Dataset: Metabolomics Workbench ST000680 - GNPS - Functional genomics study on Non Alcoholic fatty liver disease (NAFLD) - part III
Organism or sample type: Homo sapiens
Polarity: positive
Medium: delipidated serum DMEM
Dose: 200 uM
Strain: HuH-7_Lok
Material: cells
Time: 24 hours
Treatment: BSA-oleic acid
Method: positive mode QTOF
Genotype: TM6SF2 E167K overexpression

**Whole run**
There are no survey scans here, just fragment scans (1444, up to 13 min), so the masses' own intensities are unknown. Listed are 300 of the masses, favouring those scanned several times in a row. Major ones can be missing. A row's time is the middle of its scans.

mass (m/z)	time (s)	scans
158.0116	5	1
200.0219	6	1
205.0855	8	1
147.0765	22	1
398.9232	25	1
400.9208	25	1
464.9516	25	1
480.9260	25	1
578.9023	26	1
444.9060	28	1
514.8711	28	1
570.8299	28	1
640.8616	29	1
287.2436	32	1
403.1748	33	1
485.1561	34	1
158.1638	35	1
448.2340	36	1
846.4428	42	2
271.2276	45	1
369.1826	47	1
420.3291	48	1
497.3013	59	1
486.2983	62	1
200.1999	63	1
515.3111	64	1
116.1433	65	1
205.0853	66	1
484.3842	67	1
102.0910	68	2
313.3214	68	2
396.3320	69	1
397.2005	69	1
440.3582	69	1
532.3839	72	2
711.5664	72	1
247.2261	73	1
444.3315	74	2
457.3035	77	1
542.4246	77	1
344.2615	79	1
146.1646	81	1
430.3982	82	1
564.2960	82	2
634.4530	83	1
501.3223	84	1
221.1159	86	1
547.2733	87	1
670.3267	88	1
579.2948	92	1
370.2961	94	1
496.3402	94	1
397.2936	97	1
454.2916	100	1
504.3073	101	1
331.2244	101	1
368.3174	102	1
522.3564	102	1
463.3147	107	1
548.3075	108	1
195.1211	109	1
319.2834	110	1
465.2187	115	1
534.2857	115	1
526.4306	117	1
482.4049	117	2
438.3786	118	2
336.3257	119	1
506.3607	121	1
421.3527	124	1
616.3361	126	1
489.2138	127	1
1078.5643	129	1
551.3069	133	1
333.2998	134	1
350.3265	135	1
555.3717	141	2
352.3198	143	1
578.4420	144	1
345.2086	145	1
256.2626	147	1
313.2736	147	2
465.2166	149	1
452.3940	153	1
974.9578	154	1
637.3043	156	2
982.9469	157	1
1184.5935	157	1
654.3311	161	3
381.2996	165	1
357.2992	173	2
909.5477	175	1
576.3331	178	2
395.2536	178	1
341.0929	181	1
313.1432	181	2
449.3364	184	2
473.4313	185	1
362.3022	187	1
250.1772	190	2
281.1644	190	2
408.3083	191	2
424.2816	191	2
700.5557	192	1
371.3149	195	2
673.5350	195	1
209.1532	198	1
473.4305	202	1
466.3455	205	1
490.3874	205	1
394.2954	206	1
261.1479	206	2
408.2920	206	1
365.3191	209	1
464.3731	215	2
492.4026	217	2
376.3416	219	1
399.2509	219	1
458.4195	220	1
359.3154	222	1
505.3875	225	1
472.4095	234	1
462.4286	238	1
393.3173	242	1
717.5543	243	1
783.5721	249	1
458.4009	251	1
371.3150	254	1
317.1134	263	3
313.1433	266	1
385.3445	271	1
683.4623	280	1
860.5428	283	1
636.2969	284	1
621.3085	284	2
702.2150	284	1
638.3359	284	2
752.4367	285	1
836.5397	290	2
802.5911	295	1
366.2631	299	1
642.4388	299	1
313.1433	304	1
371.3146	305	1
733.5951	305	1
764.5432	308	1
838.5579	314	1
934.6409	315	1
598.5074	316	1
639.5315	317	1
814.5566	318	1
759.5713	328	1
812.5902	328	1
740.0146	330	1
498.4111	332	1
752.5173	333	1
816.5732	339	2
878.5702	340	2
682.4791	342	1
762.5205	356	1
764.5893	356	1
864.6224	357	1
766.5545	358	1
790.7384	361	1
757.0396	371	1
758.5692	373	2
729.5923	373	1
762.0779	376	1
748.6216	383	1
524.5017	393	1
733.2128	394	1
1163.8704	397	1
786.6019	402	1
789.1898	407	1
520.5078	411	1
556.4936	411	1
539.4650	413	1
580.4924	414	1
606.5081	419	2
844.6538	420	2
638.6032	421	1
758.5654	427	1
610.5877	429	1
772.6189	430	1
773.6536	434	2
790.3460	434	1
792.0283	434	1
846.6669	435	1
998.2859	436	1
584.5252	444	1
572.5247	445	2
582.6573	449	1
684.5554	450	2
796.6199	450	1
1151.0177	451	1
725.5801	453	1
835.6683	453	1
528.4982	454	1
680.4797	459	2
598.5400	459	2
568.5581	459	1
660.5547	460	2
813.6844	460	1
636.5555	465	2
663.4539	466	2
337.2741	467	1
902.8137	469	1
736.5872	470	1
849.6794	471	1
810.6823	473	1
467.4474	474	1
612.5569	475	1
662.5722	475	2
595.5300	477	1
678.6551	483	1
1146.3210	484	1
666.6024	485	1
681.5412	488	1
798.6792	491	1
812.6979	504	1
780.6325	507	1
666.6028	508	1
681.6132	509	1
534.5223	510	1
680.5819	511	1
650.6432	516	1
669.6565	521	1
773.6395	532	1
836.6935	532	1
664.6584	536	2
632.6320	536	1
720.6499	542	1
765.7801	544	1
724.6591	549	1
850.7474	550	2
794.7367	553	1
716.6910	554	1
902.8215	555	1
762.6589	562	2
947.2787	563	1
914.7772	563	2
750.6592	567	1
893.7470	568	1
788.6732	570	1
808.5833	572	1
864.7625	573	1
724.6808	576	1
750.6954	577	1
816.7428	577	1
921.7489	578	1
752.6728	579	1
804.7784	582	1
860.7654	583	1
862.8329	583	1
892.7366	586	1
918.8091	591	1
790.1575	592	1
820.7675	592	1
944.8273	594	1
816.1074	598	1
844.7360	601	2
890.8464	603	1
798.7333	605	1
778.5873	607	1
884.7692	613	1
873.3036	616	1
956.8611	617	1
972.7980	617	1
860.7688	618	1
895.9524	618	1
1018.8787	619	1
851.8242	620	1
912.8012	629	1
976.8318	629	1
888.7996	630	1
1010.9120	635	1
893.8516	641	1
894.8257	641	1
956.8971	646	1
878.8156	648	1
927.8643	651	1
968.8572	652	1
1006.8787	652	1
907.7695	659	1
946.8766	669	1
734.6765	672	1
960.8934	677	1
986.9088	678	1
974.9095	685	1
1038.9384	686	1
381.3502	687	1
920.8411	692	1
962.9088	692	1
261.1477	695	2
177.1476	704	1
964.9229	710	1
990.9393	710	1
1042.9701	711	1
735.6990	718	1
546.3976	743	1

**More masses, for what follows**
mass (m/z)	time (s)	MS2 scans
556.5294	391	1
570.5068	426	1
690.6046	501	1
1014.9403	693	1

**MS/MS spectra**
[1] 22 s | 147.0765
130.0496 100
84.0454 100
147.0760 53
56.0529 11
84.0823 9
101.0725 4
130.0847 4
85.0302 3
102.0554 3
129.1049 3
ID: Level 2: Glutamine | C5H10N2O3 | [M+H]+ | N=C(O)CCC(N)C(=O)O Regioisomers cannot be ruled out by MS2.
Fragment ions:
- 147.0760 C5H11N2O3+ precursor
- 130.0496 C5H8NO3+ loss of NH3
- 102.0554 C4H8NO2+ loss of CH3NO

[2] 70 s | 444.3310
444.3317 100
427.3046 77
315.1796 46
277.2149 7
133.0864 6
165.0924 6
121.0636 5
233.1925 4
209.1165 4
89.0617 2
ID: Likely CC(C)(C)CC(C)(C)c1ccc(OCCOCCOCCOCCOCCO)cc1 (C24H42O6, [M+NH4]+). Estimated probability 0.74.
Possible structures for C24H42O6 [M+NH4]+ (probability):
- CC(C)(C)CC(C)(C)c1ccc(OCCOCCOCCOCCOCCO)cc1, p=74%
- CCCCCC(C)(C)c1ccc(OCCOCCOCCOCCOCCO)cc1, p=5%
- not listed, p=21%
Fragment ions:
- 444.3317 C24H46NO6+ precursor
- 427.3046 C24H43O6+ loss of NH3
- 315.1796 C16H27O6+
- 209.1165 C12H17O3+

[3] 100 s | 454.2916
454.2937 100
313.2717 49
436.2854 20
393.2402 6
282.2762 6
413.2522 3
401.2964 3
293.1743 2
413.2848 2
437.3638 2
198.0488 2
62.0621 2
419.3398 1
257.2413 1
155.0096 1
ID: Fragments are those of a lysophosphatidylethanolamine. Mass fits LPE 16:0, C21H44NO7P, as [M+H]+.
Fragment ions:
- 454.2937 C21H45NO7P+ precursor
- 393.2402 C19H38O6P+ loss of C2H7NO
- 313.2717 C19H37O3+

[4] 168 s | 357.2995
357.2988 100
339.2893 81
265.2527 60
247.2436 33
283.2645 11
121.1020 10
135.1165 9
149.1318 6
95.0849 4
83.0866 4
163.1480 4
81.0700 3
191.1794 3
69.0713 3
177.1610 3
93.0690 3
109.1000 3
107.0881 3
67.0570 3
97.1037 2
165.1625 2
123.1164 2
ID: MG 18:1, C21H40O4, [M+H]+ (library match).
Fragment ions:
- 357.2988 C21H41O4+ precursor
- 339.2893 C21H39O3+ loss of H2O
- 283.2645 C18H35O2+ loss of C3H6O2
- 265.2527 C18H33O+ loss of C3H8O3
- 191.1794 C14H23+
- 163.1480 C12H19+
- 149.1318 C11H17+
- 135.1165 C10H15+
- 123.1164 C9H15+
- 121.1020 C9H13+
- 95.0849 C7H11+
- 93.0690 C7H9+
- 81.0700 C6H9+

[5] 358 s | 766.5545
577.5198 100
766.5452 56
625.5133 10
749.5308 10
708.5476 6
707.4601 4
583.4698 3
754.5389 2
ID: phosphatidylglycerol (or its isomer BMP); PG 34:1; C40H77O10P; [M+NH4]+.
Fragment ions:
- 749.5308 C40H78O10P+ loss of NH3
- 625.5133 C34H74O7P+
- 577.5198 C37H69O4+

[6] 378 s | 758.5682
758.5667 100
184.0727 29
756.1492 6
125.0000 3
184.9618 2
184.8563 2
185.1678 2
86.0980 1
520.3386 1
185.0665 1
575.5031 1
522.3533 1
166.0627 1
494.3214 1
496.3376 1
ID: phosphatidylcholine; PC 34:2; C42H80NO8P; [M+H]+. Only the total of carbons and double bonds is known.
Fragment ions:
- 758.5667 C42H81NO8P+ precursor
- 184.0727 C5H15NO4P+
- 125.0000 C2H6O4P+

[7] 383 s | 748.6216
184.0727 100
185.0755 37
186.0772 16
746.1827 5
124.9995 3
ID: Level 3: PC O-34:0 | C42H86NO7P | [M+H]+. Only the total of carbons and double bonds is known.
Fragment ions:
- 184.0727 C5H15NO4P+

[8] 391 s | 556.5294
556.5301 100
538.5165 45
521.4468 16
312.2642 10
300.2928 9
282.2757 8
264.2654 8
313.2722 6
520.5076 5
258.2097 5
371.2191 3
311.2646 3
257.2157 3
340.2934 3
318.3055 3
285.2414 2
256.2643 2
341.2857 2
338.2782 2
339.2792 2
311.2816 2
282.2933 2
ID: Tentatively the lipid Cer 34:0;O3 (C34H69NO4, [M+H]+). Estimated probability 0.51.
Fragment ions:
- 556.5301 C34H70NO4+ precursor
- 538.5165 C34H68NO3+ loss of H2O
- 520.5076 C34H66NO2+ loss of 2 H2O
- 313.2722 C19H37O3+
- 285.2414 C17H33O3+
- 256.2643 C16H34NO+

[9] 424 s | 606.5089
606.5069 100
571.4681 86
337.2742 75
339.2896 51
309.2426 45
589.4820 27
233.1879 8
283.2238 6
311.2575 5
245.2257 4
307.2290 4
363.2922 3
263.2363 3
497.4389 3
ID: Level 3: DG 34:4 | C37H64O5 | [M+NH4]+.
Fragment ions:
- 606.5069 C37H68NO5+ precursor
- 589.4820 C37H65O5+ loss of NH3
- 571.4681 C37H63O4+ loss of H2O + NH3
- 339.2896 C21H39O3+
- 337.2742 C21H37O3+
- 311.2575 C19H35O3+
- 309.2426 C19H33O3+
- 245.2257 C18H29+

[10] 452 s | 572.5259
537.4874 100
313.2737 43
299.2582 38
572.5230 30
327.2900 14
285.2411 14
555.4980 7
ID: diacylglycerol; DG 31:0; C34H66O5; [M+NH4]+.
Fragment ions:
- 572.5230 C34H70NO5+ precursor
- 555.4980 C34H67O5+ loss of NH3
- 537.4874 C34H65O4+ loss of H2O + NH3
- 327.2900 C20H39O3+
- 313.2737 C19H37O3+
- 299.2582 C18H35O3+
- 285.2411 C17H33O3+

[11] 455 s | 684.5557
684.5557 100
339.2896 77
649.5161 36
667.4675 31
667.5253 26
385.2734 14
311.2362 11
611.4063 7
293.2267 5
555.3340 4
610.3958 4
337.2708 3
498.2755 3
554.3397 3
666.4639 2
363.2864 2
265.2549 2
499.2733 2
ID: Fragments are those of a diacylglycerol. Mass fits DG 18:1_22:6, C43H70O5, as [M+NH4]+. Double-bond positions are not determined.
Fragment ions:
- 684.5557 C43H74NO5+ precursor
- 667.5253 C43H71O5+ loss of NH3
- 649.5161 C43H69O4+ loss of H2O + NH3
- 385.2734 C25H37O3+
- 339.2896 C21H39O3+
- 311.2362 C22H31O+
- 293.2267 C22H29+

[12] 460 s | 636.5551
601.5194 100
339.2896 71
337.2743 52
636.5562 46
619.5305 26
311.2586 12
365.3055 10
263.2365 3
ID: Lipid: DG 18:1_18:2 (C39H70O5, [M+NH4]+). Chain lengths come from the fragments; sn-positions and double-bond positions are open.
Fragment ions:
- 636.5562 C39H74NO5+ precursor
- 619.5305 C39H71O5+ loss of NH3
- 601.5194 C39H69O4+ loss of H2O + NH3
- 365.3055 C23H41O3+
- 339.2896 C21H39O3+
- 337.2743 C21H37O3+
- 311.2586 C19H35O3+

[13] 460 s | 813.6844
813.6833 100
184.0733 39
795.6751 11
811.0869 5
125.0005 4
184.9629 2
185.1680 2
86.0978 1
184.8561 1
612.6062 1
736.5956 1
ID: Fragments are those of a sphingomyelin. Mass fits SM 42:2;O2, C47H93N2O6P, as [M+H]+.
Fragment ions:
- 813.6833 C47H94N2O6P+ precursor
- 795.6751 C47H92N2O5P+ loss of H2O
- 184.0733 C5H15NO4P+
- 125.0005 C2H6O4P+

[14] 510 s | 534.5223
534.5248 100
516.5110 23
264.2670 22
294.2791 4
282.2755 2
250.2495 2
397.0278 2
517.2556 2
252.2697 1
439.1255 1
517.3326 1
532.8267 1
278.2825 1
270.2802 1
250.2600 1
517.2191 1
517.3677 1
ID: Fragments are those of a ceramide. Mass fits Cer 18:1;O2/17:0, C35H69NO3, as [M+H-H2O]+.
Fragment ions:
- 534.5248 C35H68NO2+ precursor
- 516.5110 C35H66NO+ loss of H2O
- 294.2791 C19H36NO+
- 264.2670 C18H34N+
- 252.2697 C17H34N+

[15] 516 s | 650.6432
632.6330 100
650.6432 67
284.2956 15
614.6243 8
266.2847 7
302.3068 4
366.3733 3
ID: Tentatively the lipid Cer 42:1;O2 (C42H83NO3, [M+H]+). Estimated probability 0.67.
Fragment ions:
- 650.6432 C42H84NO3+ precursor
- 632.6330 C42H82NO2+ loss of H2O
- 614.6243 C42H80NO+ loss of 2 H2O
- 302.3068 C18H40NO2+
- 284.2956 C18H38NO+
- 266.2847 C18H36N+

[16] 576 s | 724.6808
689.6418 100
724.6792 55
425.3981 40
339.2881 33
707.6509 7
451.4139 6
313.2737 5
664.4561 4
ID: diacylglycerol; DG 18:1_24:0; C45H86O5; [M+NH4]+. Chain lengths come from the fragments; sn-positions and double-bond positions are open.
Fragment ions:
- 724.6792 C45H90NO5+ precursor
- 707.6509 C45H87O5+ loss of NH3
- 689.6418 C45H85O4+ loss of H2O + NH3
- 451.4139 C29H55O3+
- 425.3981 C27H53O3+
- 339.2881 C21H39O3+
- 313.2737 C19H37O3+

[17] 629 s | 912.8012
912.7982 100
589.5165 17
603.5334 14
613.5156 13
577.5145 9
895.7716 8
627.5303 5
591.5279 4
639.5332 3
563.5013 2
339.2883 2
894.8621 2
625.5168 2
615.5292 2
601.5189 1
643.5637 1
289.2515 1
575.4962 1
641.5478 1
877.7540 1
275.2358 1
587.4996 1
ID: triacylglycerol; TG 55:5; C58H102O6; [M+NH4]+. Sum composition; the individual chains are not resolved.
Fragment ions:
- 912.7982 C58H106NO6+ precursor
- 895.7716 C58H103O6+ loss of NH3
- 643.5637 C42H75O4+
- 641.5478 C42H73O4+
- 639.5332 C42H71O4+
- 627.5303 C41H71O4+
- 625.5168 C41H69O4+
- 613.5156 C40H69O4+
- 603.5334 C39H71O4+
- 601.5189 C39H69O4+
- 589.5165 C38H69O4+
- 587.4996 C38H67O4+
- 563.5013 C36H67O4+
- 339.2883 C21H39O3+
- 289.2515 C20H33O+
- 275.2358 C19H31O+

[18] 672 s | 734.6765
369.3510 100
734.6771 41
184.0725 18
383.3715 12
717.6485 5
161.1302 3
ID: cholesteryl ester; CE 23:3; C50H84O2; [M+NH4]+.
Fragment ions:
- 734.6771 C50H88NO2+ precursor
- 369.3510 C27H45+

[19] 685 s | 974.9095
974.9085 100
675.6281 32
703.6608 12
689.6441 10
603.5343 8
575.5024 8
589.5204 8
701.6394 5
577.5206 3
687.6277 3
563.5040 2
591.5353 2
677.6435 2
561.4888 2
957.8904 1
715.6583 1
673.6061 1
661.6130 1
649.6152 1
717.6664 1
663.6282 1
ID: triacylglycerol; TG 59:2; C62H116O6; [M+NH4]+. Sum composition; the individual chains are not resolved.
Fragment ions:
- 974.9085 C62H120NO6+ precursor
- 703.6608 C46H87O4+
- 701.6394 C46H85O4+
- 689.6441 C45H85O4+
- 687.6277 C45H83O4+
- 677.6435 C44H85O4+
- 675.6281 C44H83O4+
- 603.5343 C39H71O4+
- 591.5353 C38H71O4+
- 589.5204 C38H69O4+
- 577.5206 C37H69O4+
- 575.5024 C37H67O4+
- 563.5040 C36H67O4+
- 561.4888 C36H65O4+

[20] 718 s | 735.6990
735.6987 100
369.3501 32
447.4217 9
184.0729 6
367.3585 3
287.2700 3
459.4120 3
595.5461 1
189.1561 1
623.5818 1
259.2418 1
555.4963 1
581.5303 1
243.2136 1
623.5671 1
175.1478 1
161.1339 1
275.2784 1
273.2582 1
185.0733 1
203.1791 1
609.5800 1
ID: Likely the lipid CE 24:1 (C51H90O2, [M+H]+). Estimated probability 0.72.
Fragment ions:
- 735.6987 C51H91O2+ precursor
- 595.5461 C41H71O2+
- 447.4217 C30H55O2+
- 369.3501 C27H45+
- 367.3585 C24H47O2+

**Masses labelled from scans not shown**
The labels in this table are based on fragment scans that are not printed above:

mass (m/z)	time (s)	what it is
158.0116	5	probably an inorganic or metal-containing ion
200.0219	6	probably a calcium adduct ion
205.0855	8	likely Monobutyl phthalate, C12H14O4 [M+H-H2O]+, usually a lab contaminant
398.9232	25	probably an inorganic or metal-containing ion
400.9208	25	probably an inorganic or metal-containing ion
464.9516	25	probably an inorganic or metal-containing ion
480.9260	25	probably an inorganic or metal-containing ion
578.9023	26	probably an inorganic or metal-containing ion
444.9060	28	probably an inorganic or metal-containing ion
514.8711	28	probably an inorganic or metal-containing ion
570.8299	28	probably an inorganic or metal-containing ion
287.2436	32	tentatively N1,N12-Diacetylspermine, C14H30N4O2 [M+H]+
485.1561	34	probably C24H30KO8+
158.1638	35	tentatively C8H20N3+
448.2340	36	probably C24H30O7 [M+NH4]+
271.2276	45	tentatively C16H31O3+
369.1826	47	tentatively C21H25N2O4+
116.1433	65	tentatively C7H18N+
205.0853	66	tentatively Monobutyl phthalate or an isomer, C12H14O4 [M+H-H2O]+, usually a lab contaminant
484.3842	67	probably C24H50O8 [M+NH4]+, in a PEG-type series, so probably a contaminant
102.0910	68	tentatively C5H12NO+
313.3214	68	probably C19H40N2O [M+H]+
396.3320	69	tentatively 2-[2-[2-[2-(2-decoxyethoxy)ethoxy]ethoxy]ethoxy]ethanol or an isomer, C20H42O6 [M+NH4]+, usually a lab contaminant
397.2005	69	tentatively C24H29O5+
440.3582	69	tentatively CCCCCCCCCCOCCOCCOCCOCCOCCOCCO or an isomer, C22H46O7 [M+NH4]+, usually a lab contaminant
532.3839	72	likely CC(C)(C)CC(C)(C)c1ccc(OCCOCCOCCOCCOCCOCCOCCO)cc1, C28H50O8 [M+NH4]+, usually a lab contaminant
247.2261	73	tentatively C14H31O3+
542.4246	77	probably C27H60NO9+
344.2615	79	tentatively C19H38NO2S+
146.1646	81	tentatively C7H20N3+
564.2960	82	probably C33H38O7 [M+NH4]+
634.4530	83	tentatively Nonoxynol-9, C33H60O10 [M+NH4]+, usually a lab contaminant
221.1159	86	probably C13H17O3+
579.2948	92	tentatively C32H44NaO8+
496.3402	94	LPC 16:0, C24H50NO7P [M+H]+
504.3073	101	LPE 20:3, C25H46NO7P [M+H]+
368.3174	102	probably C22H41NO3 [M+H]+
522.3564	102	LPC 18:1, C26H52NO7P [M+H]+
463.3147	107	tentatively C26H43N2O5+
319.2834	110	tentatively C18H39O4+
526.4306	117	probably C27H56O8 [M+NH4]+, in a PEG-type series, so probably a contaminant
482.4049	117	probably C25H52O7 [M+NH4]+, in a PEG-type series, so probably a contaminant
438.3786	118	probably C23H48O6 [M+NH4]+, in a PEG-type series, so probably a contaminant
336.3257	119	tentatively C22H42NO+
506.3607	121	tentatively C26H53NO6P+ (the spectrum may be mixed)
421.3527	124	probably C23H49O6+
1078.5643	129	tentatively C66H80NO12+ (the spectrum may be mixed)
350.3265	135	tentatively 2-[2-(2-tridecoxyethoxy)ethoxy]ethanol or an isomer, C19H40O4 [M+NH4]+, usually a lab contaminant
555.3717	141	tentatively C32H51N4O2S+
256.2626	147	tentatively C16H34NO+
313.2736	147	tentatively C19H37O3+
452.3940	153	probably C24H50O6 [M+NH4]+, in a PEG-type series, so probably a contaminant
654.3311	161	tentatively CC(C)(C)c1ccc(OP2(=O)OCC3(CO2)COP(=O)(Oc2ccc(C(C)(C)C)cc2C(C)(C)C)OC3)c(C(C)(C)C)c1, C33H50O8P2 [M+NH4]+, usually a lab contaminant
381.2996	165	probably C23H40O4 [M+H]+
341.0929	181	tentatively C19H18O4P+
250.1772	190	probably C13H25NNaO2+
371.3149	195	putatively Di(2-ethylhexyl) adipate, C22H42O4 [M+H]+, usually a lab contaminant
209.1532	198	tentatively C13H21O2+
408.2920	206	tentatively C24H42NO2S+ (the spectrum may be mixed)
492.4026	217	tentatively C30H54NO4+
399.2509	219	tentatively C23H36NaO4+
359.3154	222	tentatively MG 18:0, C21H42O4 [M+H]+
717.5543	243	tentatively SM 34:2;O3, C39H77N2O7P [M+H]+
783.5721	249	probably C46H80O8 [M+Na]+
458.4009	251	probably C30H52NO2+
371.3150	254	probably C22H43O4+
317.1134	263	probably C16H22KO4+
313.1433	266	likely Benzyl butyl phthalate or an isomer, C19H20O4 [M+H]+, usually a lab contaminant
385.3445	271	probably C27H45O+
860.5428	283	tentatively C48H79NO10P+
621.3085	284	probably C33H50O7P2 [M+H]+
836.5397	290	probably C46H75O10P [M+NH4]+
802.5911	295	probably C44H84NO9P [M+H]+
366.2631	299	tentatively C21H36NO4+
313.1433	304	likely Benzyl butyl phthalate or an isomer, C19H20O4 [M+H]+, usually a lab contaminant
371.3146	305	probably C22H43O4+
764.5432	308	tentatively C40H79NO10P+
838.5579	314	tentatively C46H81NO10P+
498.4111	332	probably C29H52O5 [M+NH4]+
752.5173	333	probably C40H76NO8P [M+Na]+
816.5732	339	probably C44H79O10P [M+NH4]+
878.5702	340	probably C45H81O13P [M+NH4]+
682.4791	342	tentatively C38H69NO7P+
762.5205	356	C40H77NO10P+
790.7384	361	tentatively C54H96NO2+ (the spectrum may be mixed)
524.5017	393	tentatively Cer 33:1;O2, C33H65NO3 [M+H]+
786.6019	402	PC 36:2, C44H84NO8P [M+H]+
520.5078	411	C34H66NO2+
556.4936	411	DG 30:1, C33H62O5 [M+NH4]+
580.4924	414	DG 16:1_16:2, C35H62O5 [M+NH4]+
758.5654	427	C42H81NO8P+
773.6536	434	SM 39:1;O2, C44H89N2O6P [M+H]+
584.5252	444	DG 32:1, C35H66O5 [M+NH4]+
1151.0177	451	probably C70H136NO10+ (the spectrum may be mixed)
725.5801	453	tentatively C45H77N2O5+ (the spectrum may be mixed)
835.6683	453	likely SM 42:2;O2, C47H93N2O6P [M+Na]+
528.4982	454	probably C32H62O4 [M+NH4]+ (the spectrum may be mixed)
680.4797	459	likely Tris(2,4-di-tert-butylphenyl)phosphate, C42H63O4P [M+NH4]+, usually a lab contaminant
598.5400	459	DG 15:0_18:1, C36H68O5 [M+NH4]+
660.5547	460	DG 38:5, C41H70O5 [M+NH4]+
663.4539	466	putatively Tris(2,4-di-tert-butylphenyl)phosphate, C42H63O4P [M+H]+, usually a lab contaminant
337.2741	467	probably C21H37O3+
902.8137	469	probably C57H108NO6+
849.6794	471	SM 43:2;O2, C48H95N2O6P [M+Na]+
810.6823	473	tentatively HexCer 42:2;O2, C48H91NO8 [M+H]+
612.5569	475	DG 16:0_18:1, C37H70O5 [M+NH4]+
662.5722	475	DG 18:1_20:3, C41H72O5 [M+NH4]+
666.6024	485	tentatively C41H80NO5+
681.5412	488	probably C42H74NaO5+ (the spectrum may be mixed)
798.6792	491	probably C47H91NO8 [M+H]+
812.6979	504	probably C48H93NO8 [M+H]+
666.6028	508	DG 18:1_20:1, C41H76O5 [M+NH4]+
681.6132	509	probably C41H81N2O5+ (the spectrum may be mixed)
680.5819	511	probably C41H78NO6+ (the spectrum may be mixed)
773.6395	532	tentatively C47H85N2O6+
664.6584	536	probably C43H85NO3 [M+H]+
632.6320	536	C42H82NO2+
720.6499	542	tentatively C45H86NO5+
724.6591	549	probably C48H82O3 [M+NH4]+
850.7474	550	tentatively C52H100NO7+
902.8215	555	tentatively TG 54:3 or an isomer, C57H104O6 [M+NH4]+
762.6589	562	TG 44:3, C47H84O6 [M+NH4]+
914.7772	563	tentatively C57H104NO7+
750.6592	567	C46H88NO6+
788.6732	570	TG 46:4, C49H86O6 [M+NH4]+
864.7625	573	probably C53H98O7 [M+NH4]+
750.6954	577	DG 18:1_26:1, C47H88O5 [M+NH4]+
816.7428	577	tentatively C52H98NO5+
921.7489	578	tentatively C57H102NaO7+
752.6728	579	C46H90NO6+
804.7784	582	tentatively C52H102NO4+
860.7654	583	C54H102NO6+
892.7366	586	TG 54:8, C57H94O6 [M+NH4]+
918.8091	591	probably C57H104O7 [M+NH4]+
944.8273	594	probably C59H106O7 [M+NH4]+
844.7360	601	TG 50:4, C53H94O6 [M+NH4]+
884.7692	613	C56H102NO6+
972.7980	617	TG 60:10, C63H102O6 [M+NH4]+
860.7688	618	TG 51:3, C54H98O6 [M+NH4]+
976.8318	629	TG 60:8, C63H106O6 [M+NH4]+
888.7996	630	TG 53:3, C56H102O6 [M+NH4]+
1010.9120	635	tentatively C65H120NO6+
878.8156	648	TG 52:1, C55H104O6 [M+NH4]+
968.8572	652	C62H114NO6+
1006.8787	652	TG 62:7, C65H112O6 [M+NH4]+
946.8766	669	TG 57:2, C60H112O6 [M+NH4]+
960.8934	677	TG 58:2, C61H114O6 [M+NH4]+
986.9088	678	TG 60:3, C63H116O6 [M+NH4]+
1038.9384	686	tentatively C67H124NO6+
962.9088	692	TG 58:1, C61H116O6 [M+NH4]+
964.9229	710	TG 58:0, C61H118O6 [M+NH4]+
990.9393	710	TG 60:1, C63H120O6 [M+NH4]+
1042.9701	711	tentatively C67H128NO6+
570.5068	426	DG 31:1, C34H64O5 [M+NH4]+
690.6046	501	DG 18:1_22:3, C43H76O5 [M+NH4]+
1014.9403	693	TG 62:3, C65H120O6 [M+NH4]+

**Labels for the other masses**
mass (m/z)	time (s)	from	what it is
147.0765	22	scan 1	putatively Glutamine, C5H10N2O3 [M+H]+
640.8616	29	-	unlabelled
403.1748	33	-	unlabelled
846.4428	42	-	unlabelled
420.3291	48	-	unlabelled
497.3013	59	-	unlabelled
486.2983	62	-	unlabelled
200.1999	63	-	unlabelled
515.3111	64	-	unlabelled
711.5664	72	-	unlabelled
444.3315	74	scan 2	likely CC(C)(C)CC(C)(C)c1ccc(OCCOCCOCCOCCOCCO)cc1, C24H42O6 [M+NH4]+, usually a lab contaminant
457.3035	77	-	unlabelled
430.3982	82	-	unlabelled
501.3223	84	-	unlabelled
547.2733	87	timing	probably [M+H]+ of the molecule that gives 564.2960 (C33H38O7)
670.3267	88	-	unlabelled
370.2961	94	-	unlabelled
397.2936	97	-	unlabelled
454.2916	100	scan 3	LPE 16:0, C21H44NO7P [M+H]+
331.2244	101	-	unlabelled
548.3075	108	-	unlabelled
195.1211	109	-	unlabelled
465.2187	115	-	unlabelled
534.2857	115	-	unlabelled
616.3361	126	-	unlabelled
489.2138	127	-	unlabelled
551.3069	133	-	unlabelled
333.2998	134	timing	probably [M+H]+ of the molecule that gives 350.3265 (tentatively 2-[2-(2-tridecoxyethoxy)ethoxy]ethanol or an isomer), usually a lab contaminant
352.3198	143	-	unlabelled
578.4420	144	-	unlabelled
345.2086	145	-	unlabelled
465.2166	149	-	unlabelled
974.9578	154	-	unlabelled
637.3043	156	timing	probably [M+H]+ of the molecule that gives 654.3311 (C33H50O8P2), usually a lab contaminant
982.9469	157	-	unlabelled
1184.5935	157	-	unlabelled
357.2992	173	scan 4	putatively MG 18:1, C21H40O4 [M+H]+
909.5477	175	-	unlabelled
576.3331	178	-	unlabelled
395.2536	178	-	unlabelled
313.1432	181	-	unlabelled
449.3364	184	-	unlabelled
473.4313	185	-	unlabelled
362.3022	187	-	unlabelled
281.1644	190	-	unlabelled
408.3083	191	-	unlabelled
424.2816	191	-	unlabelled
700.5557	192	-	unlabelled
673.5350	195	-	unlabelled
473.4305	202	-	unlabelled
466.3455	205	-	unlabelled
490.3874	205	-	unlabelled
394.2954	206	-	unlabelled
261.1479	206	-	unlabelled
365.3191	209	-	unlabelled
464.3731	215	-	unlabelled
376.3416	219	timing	probably [M+NH4]+ of the molecule that gives 359.3154 (tentatively MG 18:0)
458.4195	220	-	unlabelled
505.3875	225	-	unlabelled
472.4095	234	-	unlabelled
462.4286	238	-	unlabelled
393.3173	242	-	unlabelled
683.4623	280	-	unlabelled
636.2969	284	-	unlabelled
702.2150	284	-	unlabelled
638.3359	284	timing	probably [M+NH4]+ of the molecule that gives 621.3085 (C33H50O7P2)
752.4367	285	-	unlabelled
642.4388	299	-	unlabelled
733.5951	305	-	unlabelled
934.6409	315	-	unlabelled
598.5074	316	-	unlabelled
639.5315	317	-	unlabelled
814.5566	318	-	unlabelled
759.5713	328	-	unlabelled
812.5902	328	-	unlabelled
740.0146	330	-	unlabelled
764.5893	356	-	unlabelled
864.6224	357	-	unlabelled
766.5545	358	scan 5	PG 34:1 or its isomer BMP, C40H77O10P [M+NH4]+
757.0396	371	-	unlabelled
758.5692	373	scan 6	PC 34:2, C42H80NO8P [M+H]+
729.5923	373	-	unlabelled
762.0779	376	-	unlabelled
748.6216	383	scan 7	PC O-34:0, C42H86NO7P [M+H]+
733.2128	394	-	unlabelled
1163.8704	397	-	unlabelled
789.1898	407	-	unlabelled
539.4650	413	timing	probably [M+H]+ of the molecule that gives 556.4936 (DG 30:1)
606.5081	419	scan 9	DG 34:4, C37H64O5 [M+NH4]+
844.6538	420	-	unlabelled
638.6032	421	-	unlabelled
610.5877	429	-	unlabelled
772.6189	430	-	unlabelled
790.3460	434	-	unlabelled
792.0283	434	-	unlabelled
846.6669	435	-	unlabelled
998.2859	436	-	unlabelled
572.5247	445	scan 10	DG 31:0, C34H66O5 [M+NH4]+
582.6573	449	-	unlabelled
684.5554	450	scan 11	DG 18:1_22:6, C43H70O5 [M+NH4]+
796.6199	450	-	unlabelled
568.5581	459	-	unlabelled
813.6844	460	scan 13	SM 42:2;O2, C47H93N2O6P [M+H]+
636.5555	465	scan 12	DG 18:1_18:2, C39H70O5 [M+NH4]+
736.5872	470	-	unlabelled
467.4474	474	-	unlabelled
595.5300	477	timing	probably [M+H]+ of the molecule that gives 612.5569 (DG 16:0_18:1)
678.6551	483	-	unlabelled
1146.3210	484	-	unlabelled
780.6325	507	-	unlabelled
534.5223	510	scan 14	Cer 18:1;O2/17:0, C35H69NO3 [M+H-H2O]+
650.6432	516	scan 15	tentatively Cer 42:1;O2, C42H83NO3 [M+H]+
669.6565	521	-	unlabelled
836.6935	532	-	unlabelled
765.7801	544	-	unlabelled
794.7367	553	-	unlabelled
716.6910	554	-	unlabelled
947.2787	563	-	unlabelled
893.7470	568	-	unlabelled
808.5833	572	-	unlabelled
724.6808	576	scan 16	DG 18:1_24:0, C45H86O5 [M+NH4]+
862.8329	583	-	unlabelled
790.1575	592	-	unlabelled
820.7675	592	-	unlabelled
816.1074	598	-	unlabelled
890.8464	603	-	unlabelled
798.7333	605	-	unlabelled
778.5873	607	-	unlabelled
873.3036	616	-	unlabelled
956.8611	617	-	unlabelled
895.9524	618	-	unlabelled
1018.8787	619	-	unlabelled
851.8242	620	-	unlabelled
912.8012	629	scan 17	TG 55:5, C58H102O6 [M+NH4]+
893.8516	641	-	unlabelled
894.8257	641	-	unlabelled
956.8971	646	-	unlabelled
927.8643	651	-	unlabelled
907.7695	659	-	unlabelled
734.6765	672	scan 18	CE 23:3, C50H84O2 [M+NH4]+
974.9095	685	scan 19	TG 59:2, C62H116O6 [M+NH4]+
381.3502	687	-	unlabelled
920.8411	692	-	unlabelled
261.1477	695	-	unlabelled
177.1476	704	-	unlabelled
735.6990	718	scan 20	likely CE 24:1, C51H90O2 [M+H]+
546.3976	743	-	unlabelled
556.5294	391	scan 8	tentatively Cer 34:0;O3, C34H69NO4 [M+H]+

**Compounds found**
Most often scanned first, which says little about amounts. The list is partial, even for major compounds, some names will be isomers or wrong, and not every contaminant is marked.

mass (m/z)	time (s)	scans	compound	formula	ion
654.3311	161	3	tentatively CC(C)(C)c1ccc(OP2(=O)OCC3(CO2)COP(=O)(Oc2ccc(C(C)(C)C)cc2C(C)(C)C)OC3)c(C(C)(C)C)c1, usually a lab contaminant	C33H50O8P2	[M+NH4]+
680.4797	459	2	likely Tris(2,4-di-tert-butylphenyl)phosphate, usually a lab contaminant	C42H63O4P	[M+NH4]+
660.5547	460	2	DG 38:5	C41H70O5	[M+NH4]+
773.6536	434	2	SM 39:1;O2	C44H89N2O6P	[M+H]+
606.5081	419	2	DG 34:4	C37H64O5	[M+NH4]+
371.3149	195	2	putatively Di(2-ethylhexyl) adipate, usually a lab contaminant	C22H42O4	[M+H]+
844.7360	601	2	TG 50:4	C53H94O6	[M+NH4]+
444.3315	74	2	likely CC(C)(C)CC(C)(C)c1ccc(OCCOCCOCCOCCOCCO)cc1, usually a lab contaminant	C24H42O6	[M+NH4]+
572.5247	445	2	DG 31:0	C34H66O5	[M+NH4]+
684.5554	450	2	DG 18:1_22:6	C43H70O5	[M+NH4]+
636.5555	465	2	DG 18:1_18:2	C39H70O5	[M+NH4]+
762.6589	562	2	TG 44:3	C47H84O6	[M+NH4]+
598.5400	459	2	DG 15:0_18:1	C36H68O5	[M+NH4]+
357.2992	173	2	putatively MG 18:1	C21H40O4	[M+H]+
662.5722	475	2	DG 18:1_20:3	C41H72O5	[M+NH4]+
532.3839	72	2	likely CC(C)(C)CC(C)(C)c1ccc(OCCOCCOCCOCCOCCOCCOCCO)cc1, usually a lab contaminant	C28H50O8	[M+NH4]+
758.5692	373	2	PC 34:2	C42H80NO8P	[M+H]+
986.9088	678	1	TG 60:3	C63H116O6	[M+NH4]+
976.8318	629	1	TG 60:8	C63H106O6	[M+NH4]+
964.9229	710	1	TG 58:0	C61H118O6	[M+NH4]+
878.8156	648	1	TG 52:1	C55H104O6	[M+NH4]+
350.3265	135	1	tentatively 2-[2-(2-tridecoxyethoxy)ethoxy]ethanol or an isomer, usually a lab contaminant	C19H40O4	[M+NH4]+
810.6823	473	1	tentatively HexCer 42:2;O2	C48H91NO8	[M+H]+
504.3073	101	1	LPE 20:3	C25H46NO7P	[M+H]+
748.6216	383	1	PC O-34:0	C42H86NO7P	[M+H]+
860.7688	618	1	TG 51:3	C54H98O6	[M+NH4]+
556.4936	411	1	DG 30:1	C33H62O5	[M+NH4]+
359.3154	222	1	tentatively MG 18:0	C21H42O4	[M+H]+
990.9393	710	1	TG 60:1	C63H120O6	[M+NH4]+
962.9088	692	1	TG 58:1	C61H116O6	[M+NH4]+
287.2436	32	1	tentatively N1,N12-Diacetylspermine	C14H30N4O2	[M+H]+
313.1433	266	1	likely Benzyl butyl phthalate or an isomer, usually a lab contaminant	C19H20O4	[M+H]+
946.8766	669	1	TG 57:2	C60H112O6	[M+NH4]+
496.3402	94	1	LPC 16:0	C24H50NO7P	[M+H]+
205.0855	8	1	likely Monobutyl phthalate, usually a lab contaminant	C12H14O4	[M+H-H2O]+
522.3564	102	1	LPC 18:1	C26H52NO7P	[M+H]+
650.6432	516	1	tentatively Cer 42:1;O2	C42H83NO3	[M+H]+
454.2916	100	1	LPE 16:0	C21H44NO7P	[M+H]+
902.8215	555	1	tentatively TG 54:3 or an isomer	C57H104O6	[M+NH4]+
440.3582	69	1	tentatively CCCCCCCCCCOCCOCCOCCOCCOCCOCCO or an isomer, usually a lab contaminant	C22H46O7	[M+NH4]+
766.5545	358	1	PG 34:1 or its isomer BMP	C40H77O10P	[M+NH4]+
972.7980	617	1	TG 60:10	C63H102O6	[M+NH4]+
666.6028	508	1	DG 18:1_20:1	C41H76O5	[M+NH4]+
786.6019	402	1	PC 36:2	C44H84NO8P	[M+H]+
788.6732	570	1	TG 46:4	C49H86O6	[M+NH4]+
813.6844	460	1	SM 42:2;O2	C47H93N2O6P	[M+H]+
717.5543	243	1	tentatively SM 34:2;O3	C39H77N2O7P	[M+H]+
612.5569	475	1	DG 16:0_18:1	C37H70O5	[M+NH4]+
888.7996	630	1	TG 53:3	C56H102O6	[M+NH4]+
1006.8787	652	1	TG 62:7	C65H112O6	[M+NH4]+
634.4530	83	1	tentatively Nonoxynol-9, usually a lab contaminant	C33H60O10	[M+NH4]+
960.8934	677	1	TG 58:2	C61H114O6	[M+NH4]+
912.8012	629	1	TG 55:5	C58H102O6	[M+NH4]+
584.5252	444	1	DG 32:1	C35H66O5	[M+NH4]+
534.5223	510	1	Cer 18:1;O2/17:0	C35H69NO3	[M+H-H2O]+
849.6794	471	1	SM 43:2;O2	C48H95N2O6P	[M+Na]+
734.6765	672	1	CE 23:3	C50H84O2	[M+NH4]+
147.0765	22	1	putatively Glutamine	C5H10N2O3	[M+H]+
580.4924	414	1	DG 16:1_16:2	C35H62O5	[M+NH4]+
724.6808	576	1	DG 18:1_24:0	C45H86O5	[M+NH4]+
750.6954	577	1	DG 18:1_26:1	C47H88O5	[M+NH4]+
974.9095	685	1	TG 59:2	C62H116O6	[M+NH4]+
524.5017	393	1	tentatively Cer 33:1;O2	C33H65NO3	[M+H]+
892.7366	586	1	TG 54:8	C57H94O6	[M+NH4]+
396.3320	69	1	tentatively 2-[2-[2-[2-(2-decoxyethoxy)ethoxy]ethoxy]ethoxy]ethanol or an isomer, usually a lab contaminant	C20H42O6	[M+NH4]+
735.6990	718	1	likely CE 24:1	C51H90O2	[M+H]+
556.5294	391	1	tentatively Cer 34:0;O3	C34H69NO4	[M+H]+
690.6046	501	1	DG 18:1_22:3	C43H76O5	[M+NH4]+
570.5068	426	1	DG 31:1	C34H64O5	[M+NH4]+
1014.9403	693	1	TG 62:3	C65H120O6	[M+NH4]+